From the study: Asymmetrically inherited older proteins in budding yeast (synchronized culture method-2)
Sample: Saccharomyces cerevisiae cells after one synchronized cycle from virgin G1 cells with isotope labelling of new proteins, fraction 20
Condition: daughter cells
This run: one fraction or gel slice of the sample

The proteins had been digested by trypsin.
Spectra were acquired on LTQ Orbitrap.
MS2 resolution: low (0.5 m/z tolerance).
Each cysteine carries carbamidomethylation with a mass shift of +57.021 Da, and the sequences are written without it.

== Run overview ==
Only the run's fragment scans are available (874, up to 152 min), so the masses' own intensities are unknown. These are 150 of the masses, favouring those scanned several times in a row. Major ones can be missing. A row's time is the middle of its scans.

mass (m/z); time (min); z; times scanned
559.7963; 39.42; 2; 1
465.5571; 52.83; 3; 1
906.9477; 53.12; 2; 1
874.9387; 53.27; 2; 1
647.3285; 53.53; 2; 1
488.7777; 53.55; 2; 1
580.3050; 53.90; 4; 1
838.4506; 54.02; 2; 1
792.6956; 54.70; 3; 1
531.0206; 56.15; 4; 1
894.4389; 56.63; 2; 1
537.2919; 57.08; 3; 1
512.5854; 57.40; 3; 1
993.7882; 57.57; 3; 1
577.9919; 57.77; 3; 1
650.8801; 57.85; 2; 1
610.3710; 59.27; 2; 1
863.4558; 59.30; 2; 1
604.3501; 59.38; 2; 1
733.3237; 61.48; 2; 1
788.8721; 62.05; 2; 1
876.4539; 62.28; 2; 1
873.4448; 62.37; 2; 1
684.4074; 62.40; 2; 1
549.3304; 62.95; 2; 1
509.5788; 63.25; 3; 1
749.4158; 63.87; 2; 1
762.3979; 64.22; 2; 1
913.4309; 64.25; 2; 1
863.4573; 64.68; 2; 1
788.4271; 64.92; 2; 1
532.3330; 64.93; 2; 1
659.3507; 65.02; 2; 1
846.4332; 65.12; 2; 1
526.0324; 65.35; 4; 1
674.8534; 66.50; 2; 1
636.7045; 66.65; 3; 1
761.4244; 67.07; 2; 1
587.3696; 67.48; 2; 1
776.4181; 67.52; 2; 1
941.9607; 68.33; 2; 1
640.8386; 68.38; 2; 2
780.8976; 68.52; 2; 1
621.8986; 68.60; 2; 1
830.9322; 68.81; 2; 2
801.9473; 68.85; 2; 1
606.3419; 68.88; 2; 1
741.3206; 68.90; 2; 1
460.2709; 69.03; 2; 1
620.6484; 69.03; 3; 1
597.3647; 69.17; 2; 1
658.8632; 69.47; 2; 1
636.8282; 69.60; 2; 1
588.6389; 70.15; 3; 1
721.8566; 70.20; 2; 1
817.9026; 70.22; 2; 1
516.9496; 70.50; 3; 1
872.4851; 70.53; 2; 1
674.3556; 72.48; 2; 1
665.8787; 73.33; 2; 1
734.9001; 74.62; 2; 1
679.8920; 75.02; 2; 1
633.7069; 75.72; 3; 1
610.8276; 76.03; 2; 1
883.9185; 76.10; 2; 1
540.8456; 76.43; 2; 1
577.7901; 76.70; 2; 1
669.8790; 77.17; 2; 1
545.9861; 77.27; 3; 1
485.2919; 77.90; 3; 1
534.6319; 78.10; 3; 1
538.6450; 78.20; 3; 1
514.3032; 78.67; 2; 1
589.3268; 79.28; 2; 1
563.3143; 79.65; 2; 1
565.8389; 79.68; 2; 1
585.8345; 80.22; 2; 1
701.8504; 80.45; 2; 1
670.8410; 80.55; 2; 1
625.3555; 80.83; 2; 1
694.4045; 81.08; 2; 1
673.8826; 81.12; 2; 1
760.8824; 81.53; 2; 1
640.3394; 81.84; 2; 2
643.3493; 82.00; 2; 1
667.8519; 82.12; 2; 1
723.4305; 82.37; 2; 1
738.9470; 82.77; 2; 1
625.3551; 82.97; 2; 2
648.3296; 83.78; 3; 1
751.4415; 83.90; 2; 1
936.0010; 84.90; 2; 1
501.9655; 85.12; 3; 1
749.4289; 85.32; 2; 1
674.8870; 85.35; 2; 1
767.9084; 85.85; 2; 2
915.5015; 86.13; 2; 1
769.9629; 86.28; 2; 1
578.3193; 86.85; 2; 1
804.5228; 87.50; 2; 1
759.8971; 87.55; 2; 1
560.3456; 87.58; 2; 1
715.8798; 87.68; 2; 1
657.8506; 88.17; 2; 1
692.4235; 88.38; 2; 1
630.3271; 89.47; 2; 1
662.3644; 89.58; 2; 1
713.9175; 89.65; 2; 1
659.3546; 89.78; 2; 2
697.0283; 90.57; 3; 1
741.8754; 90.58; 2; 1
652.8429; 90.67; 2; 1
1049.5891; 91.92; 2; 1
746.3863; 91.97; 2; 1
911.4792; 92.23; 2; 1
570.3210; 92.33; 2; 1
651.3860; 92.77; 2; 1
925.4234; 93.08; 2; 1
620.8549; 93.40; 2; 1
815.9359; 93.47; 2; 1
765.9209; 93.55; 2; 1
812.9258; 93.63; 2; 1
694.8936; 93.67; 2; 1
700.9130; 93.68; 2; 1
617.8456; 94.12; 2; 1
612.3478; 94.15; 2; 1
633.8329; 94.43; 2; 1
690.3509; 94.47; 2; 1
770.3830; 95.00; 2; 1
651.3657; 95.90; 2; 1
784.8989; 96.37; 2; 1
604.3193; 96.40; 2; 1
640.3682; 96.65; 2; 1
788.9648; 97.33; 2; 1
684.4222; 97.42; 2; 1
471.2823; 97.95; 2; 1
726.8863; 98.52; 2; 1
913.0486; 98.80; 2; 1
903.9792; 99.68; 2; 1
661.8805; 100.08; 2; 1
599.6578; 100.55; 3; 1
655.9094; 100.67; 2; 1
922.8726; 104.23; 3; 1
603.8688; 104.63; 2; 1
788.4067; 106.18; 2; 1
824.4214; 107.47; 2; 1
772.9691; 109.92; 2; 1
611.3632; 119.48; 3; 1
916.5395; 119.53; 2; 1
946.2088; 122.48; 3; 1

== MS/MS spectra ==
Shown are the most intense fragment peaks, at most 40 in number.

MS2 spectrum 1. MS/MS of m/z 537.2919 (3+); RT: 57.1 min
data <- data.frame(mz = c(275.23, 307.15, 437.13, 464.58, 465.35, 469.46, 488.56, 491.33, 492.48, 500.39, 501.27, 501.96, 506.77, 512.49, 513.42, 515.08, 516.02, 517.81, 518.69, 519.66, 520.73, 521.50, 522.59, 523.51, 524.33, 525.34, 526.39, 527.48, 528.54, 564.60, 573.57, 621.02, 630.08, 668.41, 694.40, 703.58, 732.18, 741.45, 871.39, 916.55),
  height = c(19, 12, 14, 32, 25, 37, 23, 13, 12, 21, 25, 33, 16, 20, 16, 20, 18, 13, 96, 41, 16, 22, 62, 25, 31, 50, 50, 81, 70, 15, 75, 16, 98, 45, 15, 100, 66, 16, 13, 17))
Rank 1: FGFITKPAETQDKK
How sure: 99%
Protein: 5'-3' exoribonuclease 1 (XRN1, P22147)
Ion assignments:
275.23  y2
916.55  y8
573.57  y10^2+
630.08  y11^2+
703.58  y12^2+
469.46  y12^3+
732.18  y13^2+
694.40  b6
668.41  b12^2+
500.39  y4-H2O
501.27  y4-NH3
564.60  y10-H2O^2+
621.02  y11-H2O^2+

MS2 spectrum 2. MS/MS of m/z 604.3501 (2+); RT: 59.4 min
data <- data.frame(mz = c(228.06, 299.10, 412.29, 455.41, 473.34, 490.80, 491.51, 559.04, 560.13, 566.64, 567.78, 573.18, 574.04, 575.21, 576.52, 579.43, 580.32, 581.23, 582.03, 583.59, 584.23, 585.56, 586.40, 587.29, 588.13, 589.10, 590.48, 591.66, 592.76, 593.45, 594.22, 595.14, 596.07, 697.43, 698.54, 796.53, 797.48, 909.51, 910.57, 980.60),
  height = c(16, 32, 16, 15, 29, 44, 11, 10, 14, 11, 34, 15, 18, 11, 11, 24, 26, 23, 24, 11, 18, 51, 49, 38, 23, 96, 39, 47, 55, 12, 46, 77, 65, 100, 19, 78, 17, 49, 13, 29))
Rank 1: NLALVSHGGAIR
How sure: 90%
Protein: Broad-specificity phosphatase YOR283W (YOR283W, Q12040)
Ion assignments:
473.34  y5
697.43  y7
796.53  y8
909.51  y9
980.60  y10
490.80  y10^2+
228.06  b2
299.10  b3
412.29  b4
580.32  b6-H2O
595.14  precursor-H2O^2+
698.54  y7 13C
797.48  y8 13C
910.57  y9 13C

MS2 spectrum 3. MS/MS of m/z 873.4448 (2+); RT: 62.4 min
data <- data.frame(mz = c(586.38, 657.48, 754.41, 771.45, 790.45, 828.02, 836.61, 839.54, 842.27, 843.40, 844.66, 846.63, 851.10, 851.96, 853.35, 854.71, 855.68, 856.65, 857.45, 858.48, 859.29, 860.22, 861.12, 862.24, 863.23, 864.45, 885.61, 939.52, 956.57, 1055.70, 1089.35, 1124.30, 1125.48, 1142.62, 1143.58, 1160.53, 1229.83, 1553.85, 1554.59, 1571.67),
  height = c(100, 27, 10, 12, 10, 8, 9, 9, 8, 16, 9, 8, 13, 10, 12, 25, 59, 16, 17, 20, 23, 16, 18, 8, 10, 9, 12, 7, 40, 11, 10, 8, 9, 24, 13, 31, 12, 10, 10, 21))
Rank 1: SQSLTSSVANNAPQSVR
How sure: 99%
Protein: EH domain-containing and endocytosis protein 1 (EDE1, P34216)
Ion assignments:
586.38  y5
657.48  y6
771.45  y7
885.61  y8
956.57  y9
1055.70  y10
1229.83  y12
790.45  b8
1089.35  b11
1160.53  b12
1571.67  b16
754.41  y7-NH3
939.52  y9-NH3
843.40  b9-H2O
1553.85  b16-H2O
1142.62  y11 or b12-H2O

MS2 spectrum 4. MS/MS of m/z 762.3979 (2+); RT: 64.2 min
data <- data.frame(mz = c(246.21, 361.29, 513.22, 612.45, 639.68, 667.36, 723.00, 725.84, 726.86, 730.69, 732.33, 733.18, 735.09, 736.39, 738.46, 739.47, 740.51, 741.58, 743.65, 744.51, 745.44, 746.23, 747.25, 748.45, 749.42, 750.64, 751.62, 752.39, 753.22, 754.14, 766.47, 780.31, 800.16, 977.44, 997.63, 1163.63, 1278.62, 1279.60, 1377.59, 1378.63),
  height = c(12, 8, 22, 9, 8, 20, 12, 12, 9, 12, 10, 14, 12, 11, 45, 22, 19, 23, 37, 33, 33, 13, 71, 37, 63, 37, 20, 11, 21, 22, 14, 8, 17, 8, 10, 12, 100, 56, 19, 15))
Rank 1: RYPSYVPNSVDVK
How sure: 99%
Protein: Serine/threonine-protein kinase KIN2 (KIN2, P13186)
Ion assignments:
246.21  y2
361.29  y3
667.36  b5
766.47  b6
977.44  b8
1163.63  b10
1278.62  b11
1377.59  b12
749.42  b6-NH3
753.22  precursor-H2O^2+
1279.60  b11 13C
1378.63  b12 13C

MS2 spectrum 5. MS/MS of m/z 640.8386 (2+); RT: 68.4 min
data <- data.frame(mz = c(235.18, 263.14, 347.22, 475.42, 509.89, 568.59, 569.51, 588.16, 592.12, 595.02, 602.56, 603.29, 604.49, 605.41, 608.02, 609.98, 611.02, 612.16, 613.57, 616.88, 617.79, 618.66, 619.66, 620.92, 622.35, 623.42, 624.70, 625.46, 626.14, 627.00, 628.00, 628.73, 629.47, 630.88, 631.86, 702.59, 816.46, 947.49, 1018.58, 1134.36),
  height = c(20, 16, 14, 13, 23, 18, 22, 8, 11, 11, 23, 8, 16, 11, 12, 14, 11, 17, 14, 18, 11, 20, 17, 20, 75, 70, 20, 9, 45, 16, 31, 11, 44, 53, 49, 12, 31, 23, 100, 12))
Rank 1: YVAMNNIQSIK
How sure: 99%
Protein: Histidine--tRNA ligase, mitochondrial (HTS1, P07263)
Ion assignments:
347.22  y3
475.42  y4
588.16  y5
702.59  y6
816.46  y7
947.49  y8
1018.58  y9
509.89  y9^2+
263.14  b2
1134.36  b10
235.18  a2

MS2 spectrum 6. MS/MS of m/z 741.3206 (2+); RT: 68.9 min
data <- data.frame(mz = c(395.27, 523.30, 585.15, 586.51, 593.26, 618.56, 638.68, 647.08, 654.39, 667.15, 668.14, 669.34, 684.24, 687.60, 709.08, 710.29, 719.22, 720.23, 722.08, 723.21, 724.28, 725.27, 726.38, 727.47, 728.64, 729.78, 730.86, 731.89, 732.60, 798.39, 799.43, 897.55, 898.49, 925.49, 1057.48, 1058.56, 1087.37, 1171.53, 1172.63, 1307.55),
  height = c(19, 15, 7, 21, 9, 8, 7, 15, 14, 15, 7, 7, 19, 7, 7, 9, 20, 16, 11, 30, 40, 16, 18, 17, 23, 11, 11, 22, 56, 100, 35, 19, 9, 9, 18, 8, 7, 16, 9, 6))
Rank 1: FYNCVGSMQGYR
How sure: 99%
Protein: Protein phosphatase 2C homolog 4 (PTC4, P38089)
Ion assignments:
395.27  y3
523.30  y4
654.39  y5
798.39  y7
897.55  y8
1057.48  y9
1171.53  y10
586.51  y10^2+
585.15  b4
684.24  b5
1087.37  b9
1307.55  b11
724.28  b6-NH3
732.60  precursor-H2O^2+
725.27  b6-NH3 13C
799.43  y7 13C
898.49  y8 13C
1058.56  y9 13C
1172.63  y10 13C

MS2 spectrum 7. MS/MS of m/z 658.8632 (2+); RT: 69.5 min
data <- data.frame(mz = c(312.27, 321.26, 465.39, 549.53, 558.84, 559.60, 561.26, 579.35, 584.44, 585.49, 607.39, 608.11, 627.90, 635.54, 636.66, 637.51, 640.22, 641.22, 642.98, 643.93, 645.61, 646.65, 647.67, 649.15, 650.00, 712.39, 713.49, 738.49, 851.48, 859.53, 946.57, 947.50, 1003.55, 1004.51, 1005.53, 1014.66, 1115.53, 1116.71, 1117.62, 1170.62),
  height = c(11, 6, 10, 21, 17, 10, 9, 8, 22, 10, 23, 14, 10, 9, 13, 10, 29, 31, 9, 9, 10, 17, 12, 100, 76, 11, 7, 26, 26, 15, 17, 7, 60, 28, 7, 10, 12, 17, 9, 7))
Rank 1: SNTYITTAGAALK(+6.02)
How sure: 99%
Protein: Cysteine--tRNA ligase (YNL247W, P53852)
Ion assignments:
465.39  y5
738.49  y8
851.48  y9
1014.66  y10
1115.53  y11
579.35  b5
561.26  b5-H2O

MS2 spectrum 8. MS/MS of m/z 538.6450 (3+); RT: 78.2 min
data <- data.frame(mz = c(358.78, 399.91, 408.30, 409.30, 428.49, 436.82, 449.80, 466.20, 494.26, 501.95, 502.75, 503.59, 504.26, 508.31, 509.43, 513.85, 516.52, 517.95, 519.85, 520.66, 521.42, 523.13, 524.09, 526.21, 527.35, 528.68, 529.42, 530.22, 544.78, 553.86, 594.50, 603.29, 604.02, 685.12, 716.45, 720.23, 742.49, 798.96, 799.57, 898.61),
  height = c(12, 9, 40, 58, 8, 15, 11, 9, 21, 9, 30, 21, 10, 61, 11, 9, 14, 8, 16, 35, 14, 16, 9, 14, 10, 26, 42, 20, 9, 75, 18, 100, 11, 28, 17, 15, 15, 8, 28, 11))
Rank 1: NR(+6.02)PTLQVGDLVYAR(+6.02)
How sure: 50%
Protein: Exosome complex component RRP40 (RRP40, Q08285), if the peptide is right
Ion assignments:
742.49  y6
799.57  y7
898.61  y8
449.80  y8^2+
513.85  y9^2+
716.45  b6
358.78  b6^2+
408.30  b7^2+
436.82  b8^2+
494.26  b9^2+

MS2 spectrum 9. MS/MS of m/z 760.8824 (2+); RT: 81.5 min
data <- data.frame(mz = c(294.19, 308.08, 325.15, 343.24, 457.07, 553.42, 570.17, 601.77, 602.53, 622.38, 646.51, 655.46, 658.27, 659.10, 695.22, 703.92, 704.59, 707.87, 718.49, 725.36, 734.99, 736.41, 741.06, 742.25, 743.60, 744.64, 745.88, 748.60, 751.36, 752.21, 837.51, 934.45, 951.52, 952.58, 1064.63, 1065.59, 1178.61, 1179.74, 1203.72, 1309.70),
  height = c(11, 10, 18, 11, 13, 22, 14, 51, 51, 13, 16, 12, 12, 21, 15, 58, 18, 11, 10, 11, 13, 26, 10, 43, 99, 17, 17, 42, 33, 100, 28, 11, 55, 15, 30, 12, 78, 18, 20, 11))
Rank 1: NPMNLNTNSLQFK
How sure: 99%
Protein: ATP-dependent RNA helicase DBP6 (DBP6, P53734)
Ion assignments:
294.19  y2
622.38  y5
736.41  y6
837.51  y7
951.52  y8
1064.63  y9
1178.61  y10
1309.70  y11
655.46  y11^2+
703.92  y12^2+
343.24  b3
457.07  b4
570.17  b5
718.49  y6-H2O
934.45  y8-NH3
646.51  y11-H2O^2+
325.15  b3-H2O
752.21  precursor-H2O^2+
952.58  y8 13C
1065.59  y9 13C
1179.74  y10 13C

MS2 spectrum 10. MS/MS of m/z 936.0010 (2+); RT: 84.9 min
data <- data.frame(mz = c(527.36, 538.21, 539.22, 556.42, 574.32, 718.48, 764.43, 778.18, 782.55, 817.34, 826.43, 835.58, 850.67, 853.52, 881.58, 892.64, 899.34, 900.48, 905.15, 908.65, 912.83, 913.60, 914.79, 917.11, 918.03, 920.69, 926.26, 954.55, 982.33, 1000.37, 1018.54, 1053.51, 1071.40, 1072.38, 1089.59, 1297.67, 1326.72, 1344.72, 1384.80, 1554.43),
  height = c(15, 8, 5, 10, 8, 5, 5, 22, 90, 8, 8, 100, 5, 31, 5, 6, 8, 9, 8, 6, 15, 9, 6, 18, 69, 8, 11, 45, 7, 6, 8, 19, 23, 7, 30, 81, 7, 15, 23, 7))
Rank 1: SNPSTSPFVTAPGTPIGIK
How sure: 99%
Protein: DNA polymerase alpha catalytic subunit A (POL1, P13382)
Ion assignments:
527.36  y5
782.55  y8
853.52  y9
954.55  y10
1053.51  y11
1297.67  y13
1384.80  y14
835.58  y17^2+
892.64  y18^2+
574.32  b6
1018.54  b10
1089.59  b11
1344.72  b14
764.43  y8-H2O
778.18  y16-H2O^2+
826.43  y17-H2O^2+
556.42  b6-H2O
899.34  b9-H2O
900.48  b9-NH3
1000.37  b10-H2O
1071.40  b11-H2O
1326.72  b14-H2O

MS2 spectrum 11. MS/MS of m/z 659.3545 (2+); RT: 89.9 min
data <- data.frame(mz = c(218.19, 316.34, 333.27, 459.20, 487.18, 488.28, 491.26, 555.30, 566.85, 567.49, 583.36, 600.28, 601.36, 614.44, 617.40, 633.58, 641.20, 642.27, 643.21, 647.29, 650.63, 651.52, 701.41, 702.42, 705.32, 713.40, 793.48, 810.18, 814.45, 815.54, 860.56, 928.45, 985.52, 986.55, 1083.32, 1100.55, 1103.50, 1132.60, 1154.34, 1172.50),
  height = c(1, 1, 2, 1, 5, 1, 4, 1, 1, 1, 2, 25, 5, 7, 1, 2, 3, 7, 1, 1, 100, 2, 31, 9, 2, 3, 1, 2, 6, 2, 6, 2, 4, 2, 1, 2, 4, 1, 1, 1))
Rank 1: QGFGNLPICIAK
How sure: 99%
Protein: C-1-tetrahydrofolate synthase, cytoplasmic (ADE3, P07245) (or a close relative)
Ion assignments:
218.19  y2
491.26  y4
701.41  y6
814.45  y7
928.45  y8
985.52  y9
1100.55  b10
487.18  b5-NH3
600.28  b6-NH3
650.63  precursor-H2O^2+
488.28  b5-NH3 13C
601.36  b6-NH3 13C
702.42  y6 13C
815.54  y7 13C
986.55  y9 13C

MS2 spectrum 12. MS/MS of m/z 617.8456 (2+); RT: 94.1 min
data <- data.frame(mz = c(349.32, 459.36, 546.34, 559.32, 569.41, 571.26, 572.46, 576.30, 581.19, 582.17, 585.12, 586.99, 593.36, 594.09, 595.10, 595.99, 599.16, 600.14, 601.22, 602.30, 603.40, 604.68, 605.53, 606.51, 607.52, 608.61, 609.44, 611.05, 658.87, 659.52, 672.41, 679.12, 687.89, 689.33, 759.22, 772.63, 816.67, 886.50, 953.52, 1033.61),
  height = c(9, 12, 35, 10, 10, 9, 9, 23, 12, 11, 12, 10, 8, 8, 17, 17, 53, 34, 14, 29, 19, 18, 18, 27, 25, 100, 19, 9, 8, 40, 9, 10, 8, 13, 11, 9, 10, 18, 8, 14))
Rank 1: NSFNILSAIQK
How sure: 99%
Protein: ATP-dependent RNA helicase DBP5 (DBP5, P20449)
Ion assignments:
459.36  y4
546.34  y5
659.52  y6
772.63  y7
886.50  y8
1033.61  y9
576.30  b5
689.33  b6
559.32  b5-NH3
672.41  b6-NH3
608.61  precursor-H2O^2+

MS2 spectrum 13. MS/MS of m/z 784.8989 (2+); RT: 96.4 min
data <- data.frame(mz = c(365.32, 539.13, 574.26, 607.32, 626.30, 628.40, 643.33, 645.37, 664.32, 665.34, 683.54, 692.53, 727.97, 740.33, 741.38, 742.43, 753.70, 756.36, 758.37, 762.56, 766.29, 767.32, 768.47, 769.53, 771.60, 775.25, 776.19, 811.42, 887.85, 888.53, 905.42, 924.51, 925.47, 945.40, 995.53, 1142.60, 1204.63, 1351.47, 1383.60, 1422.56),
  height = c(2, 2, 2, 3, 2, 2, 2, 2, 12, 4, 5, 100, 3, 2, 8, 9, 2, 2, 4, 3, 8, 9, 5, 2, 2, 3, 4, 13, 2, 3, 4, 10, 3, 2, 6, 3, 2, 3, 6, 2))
Rank 1: NAPGSFALFGGNAFAK
How sure: 99%
Protein: Mitochondrial GTP/GDP carrier protein 1 (GGC1, P38988)
Ion assignments:
607.32  y6
664.32  y7
811.42  y8
924.51  y9
995.53  y10
1142.60  y11
1383.60  y14
692.53  y14^2+
727.97  y15^2+
574.26  b6
758.37  b8
905.42  b9
1204.63  b13
1422.56  b15
740.33  b8-H2O
741.38  b8-NH3
888.53  b9-NH3
945.40  b10-NH3
665.34  y7 13C
925.47  y9 13C

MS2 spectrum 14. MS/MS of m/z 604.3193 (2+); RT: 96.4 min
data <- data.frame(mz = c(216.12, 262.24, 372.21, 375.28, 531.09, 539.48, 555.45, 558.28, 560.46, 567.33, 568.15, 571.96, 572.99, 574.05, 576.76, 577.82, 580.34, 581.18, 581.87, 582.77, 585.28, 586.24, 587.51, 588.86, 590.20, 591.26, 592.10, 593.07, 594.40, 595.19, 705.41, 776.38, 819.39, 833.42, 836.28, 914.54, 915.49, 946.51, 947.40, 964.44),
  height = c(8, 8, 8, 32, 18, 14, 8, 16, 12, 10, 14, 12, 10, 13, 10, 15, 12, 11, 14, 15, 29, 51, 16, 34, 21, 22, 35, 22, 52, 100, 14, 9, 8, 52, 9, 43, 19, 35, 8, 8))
Rank 1: NFIGAFWQPK
How sure: 99%
Protein: Pentafunctional AROM polypeptide (ARO1, P08566)
Ion assignments:
372.21  y3
558.28  y4
705.41  y5
776.38  y6
833.42  y7
946.51  y8
262.24  b2
375.28  b3
836.28  b7
964.44  b8
819.39  b7-NH3
595.19  precursor-H2O^2+

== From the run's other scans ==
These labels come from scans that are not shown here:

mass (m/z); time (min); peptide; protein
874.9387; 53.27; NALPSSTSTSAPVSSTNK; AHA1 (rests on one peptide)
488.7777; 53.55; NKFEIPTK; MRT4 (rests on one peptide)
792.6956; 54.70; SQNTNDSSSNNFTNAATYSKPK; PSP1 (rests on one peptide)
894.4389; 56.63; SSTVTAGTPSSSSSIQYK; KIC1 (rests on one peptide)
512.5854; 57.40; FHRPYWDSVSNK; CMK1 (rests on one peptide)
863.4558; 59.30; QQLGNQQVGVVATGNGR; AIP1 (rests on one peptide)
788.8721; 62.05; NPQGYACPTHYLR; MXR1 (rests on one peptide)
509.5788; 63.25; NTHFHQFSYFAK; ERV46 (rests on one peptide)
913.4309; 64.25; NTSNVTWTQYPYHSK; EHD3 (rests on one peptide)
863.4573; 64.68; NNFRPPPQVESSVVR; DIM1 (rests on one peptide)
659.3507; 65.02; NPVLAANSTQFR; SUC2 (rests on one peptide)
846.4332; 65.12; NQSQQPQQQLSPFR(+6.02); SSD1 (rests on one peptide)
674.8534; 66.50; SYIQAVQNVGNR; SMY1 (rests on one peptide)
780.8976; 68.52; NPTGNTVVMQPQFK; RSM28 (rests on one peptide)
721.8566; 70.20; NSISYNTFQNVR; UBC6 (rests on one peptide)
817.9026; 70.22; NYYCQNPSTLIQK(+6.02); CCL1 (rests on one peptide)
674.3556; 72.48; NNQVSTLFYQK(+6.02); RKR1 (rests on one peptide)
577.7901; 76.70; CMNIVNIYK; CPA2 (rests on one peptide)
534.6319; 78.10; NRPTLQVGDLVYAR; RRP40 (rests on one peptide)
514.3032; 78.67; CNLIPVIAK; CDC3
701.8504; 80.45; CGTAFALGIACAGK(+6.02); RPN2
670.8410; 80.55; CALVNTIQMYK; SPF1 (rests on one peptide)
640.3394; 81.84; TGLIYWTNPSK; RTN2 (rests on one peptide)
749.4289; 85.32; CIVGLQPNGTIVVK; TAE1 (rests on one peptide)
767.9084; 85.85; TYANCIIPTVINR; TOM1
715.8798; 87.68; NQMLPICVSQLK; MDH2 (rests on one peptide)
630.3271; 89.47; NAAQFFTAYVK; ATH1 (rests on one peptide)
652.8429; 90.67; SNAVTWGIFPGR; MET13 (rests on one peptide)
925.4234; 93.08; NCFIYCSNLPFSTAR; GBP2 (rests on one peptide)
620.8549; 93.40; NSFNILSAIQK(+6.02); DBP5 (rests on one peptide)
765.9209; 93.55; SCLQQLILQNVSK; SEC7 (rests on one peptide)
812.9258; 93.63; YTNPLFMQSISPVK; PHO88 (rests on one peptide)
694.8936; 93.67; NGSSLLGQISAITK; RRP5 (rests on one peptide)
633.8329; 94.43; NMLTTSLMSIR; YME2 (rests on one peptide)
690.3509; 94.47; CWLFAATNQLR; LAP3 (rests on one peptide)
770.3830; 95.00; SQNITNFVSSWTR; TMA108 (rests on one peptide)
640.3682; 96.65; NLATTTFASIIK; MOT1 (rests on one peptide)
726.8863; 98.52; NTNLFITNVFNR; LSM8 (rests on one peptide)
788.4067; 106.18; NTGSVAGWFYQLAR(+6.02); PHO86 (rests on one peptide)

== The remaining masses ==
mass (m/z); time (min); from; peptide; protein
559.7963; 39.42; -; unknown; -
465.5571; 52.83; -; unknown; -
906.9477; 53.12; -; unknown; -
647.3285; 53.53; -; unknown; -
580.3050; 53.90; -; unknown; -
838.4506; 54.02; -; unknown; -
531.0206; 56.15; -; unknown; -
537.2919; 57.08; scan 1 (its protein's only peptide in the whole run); FGFITKPAETQDKK; XRN1 (rests on one peptide)
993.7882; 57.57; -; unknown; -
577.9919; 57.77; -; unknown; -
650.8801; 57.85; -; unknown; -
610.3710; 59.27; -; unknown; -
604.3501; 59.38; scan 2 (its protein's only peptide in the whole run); NLALVSHGGAIR; YOR283W (rests on one peptide)
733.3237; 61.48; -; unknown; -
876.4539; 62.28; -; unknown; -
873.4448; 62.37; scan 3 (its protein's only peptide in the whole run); SQSLTSSVANNAPQSVR; EDE1 (rests on one peptide)
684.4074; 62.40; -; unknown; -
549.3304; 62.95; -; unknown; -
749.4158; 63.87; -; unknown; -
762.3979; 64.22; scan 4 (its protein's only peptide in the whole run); RYPSYVPNSVDVK; KIN2 (rests on one peptide)
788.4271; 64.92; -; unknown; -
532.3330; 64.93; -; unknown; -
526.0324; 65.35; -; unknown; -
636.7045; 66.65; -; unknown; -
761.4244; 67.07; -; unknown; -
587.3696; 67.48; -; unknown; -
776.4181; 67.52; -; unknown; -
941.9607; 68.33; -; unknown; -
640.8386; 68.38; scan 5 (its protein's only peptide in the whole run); YVAMNNIQSIK; HTS1 (rests on one peptide)
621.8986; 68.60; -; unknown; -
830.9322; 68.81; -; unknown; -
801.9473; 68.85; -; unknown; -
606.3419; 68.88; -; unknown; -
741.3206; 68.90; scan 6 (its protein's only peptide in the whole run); FYNCVGSMQGYR; PTC4 (rests on one peptide)
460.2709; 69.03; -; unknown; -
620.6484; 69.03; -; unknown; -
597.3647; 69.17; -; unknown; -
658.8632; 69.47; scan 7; SNTYITTAGAALK(+6.02); YNL247W
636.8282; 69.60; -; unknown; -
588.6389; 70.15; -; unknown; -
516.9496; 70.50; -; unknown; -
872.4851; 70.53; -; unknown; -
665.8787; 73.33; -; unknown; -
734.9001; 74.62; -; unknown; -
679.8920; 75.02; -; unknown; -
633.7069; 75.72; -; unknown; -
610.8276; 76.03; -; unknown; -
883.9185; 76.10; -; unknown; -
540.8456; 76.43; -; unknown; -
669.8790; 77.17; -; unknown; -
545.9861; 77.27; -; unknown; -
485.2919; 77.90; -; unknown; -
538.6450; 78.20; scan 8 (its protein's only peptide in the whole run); NR(+6.02)PTLQVGDLVYAR(+6.02) (uncertain); RRP40, if the peptide is right (rests on one peptide)
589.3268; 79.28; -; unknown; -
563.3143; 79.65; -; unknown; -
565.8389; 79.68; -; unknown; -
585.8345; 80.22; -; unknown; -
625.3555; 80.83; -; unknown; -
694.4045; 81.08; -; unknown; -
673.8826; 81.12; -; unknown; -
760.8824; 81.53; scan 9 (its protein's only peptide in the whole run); NPMNLNTNSLQFK; DBP6 (rests on one peptide)
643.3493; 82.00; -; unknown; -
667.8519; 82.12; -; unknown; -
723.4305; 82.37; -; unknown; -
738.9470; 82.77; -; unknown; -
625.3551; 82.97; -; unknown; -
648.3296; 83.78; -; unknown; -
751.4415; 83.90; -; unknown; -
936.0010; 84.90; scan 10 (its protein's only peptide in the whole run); SNPSTSPFVTAPGTPIGIK; POL1 (rests on one peptide)
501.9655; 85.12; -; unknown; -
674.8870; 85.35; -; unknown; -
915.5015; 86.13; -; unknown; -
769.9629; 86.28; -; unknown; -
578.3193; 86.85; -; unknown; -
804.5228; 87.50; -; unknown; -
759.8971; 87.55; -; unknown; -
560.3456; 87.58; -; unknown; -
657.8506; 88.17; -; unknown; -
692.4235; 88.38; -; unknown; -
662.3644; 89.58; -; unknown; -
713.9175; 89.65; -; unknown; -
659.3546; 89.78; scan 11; QGFGNLPICIAK; ADE3 (or a close relative)
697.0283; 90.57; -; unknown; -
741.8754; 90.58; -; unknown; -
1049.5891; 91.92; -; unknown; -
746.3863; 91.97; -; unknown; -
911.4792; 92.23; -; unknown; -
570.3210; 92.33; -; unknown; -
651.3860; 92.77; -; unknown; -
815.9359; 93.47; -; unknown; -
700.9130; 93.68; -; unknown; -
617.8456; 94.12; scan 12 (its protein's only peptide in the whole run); NSFNILSAIQK; DBP5 (rests on one peptide)
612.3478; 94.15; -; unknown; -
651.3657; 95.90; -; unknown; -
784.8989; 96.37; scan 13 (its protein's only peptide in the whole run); NAPGSFALFGGNAFAK; GGC1 (rests on one peptide)
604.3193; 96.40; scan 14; NFIGAFWQPK; ARO1
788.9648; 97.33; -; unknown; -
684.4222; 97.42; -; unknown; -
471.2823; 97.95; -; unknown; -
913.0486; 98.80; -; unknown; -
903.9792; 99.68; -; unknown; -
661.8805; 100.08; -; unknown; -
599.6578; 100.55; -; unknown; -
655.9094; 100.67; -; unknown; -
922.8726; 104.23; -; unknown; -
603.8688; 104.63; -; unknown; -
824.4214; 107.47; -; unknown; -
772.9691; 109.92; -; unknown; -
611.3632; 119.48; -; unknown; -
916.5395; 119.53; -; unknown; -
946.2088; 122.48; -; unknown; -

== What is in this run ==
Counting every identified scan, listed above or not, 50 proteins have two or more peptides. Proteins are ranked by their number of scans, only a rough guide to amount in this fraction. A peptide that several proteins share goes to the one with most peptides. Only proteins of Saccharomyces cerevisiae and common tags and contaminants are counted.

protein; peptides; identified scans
Large ribosomal subunit protein eL43A (RPL43A, P0CX25); 2; 10
Fatty acid synthase subunit beta (FAS1, P07149); 5; 7
Pyruvate decarboxylase isozyme 1 (PDC1, P06169); 5; 7
Pentafunctional AROM polypeptide (ARO1, P08566); 4; 5
Non-selective voltage-gated ion channel 1 (POR1, P04840); 4; 5
Polyadenylate-binding protein, cytoplasmic and nuclear (PAB1, P04147); 3; 5
E3 ubiquitin-protein ligase TOM1 (TOM1, Q03280); 3; 4
C-1-tetrahydrofolate synthase, cytoplasmic (ADE3, P07245); 3; 4
Eukaryotic translation initiation factor 3 subunit A (RPG1, P38249); 2; 4
WW domain-containing protein WWM1 (WWM1, P43582); 2; 4
Nucleoporin NSP1 (NSP1, P14907); 3; 3
Protein SCP160 (SCP160, P06105); 3; 3
Keratin, type II cytoskeletal 1 (KRT1, P04264, Homo sapiens), a common contaminant; 3; 3
Growth regulation protein (WHI2, P12611); 2; 3
ATP-dependent RNA helicase SUB2 (SUB2, Q07478); 2; 3
Cysteine--tRNA ligase (YNL247W, P53852); 2; 3
Pyruvate kinase 1 (CDC19, P00549); 2; 3
Nicotinate phosphoribosyltransferase (NPT1, P39683); 2; 3
Nucleoporin NUP2 (NUP2, P32499); 2; 3
Asparagine--tRNA ligase, cytoplasmic (DED81, P38707); 2; 3
Large ribosomal subunit protein uL11A (RPL12A, P0CX53); 2; 3
Glyceraldehyde-3-phosphate dehydrogenase 3 (TDH3, P00359) (or a close relative); 2; 3
26S proteasome regulatory subunit RPN2 (RPN2, P32565); 2; 3
Elongation factor 1-alpha (TEF1, P02994); 2; 2
Nucleoside diphosphate kinase (YNK1, P36010); 2; 2
Large ribosomal subunit protein uL4A (RPL4A, P10664); 2; 2
Phosphatidylinositol-3-phosphatase SAC1 (SAC1, P32368); 2; 2
COPII coat assembly protein SEC16 (SEC16, P48415); 2; 2
Protein SMY2 (SMY2, P32909); 2; 2
Large ribosomal subunit protein uL1A (RPL1A, P0CX43); 2; 2
Large ribosomal subunit protein uL15 (RPL28, P02406); 2; 2
NET1-associated nuclear protein 1 (NAN1, Q02931); 2; 2
D-arabinono-1,4-lactone oxidase (ALO1, P54783); 2; 2
Cell division control protein 3 (CDC3, P32457); 2; 2
Malate dehydrogenase, mitochondrial (MDH1, P17505); 2; 2
Phosphoglycerate mutase 1 (GPM1, P00950); 2; 2
Protein transport protein SEC23 (SEC23, P15303); 2; 2
Fructose-bisphosphate aldolase (FBA1, P14540); 2; 2
Eukaryotic translation initiation factor 3 subunit B (PRT1, P06103); 2; 2
Mitochondrial oxaloacetate transport protein (OAC1, P32332); 2; 2
Epsin-1 (ENT1, Q12518); 2; 2
Delta-1-pyrroline-5-carboxylate dehydrogenase, mitochondrial (PUT2, P07275); 2; 2
Mannose-1-phosphate guanyltransferase (PSA1, P41940); 2; 2
FACT complex subunit POB3 (POB3, Q04636); 2; 2
V-type proton ATPase catalytic subunit A (VMA1, P17255); 2; 2
ADP,ATP carrier protein 2 (PET9, P18239) (or a close relative); 2; 2
Large ribosomal subunit protein eL21A (RPL21A, Q02753) (or a close relative); 2; 2
Cell division control protein 48 (CDC48, P25694); 2; 2
Phosphoribosylformylglycinamidine synthase (ADE6, P38972); 2; 2
SWI5-dependent HO expression protein 3 (SHE3, P38272); 2; 2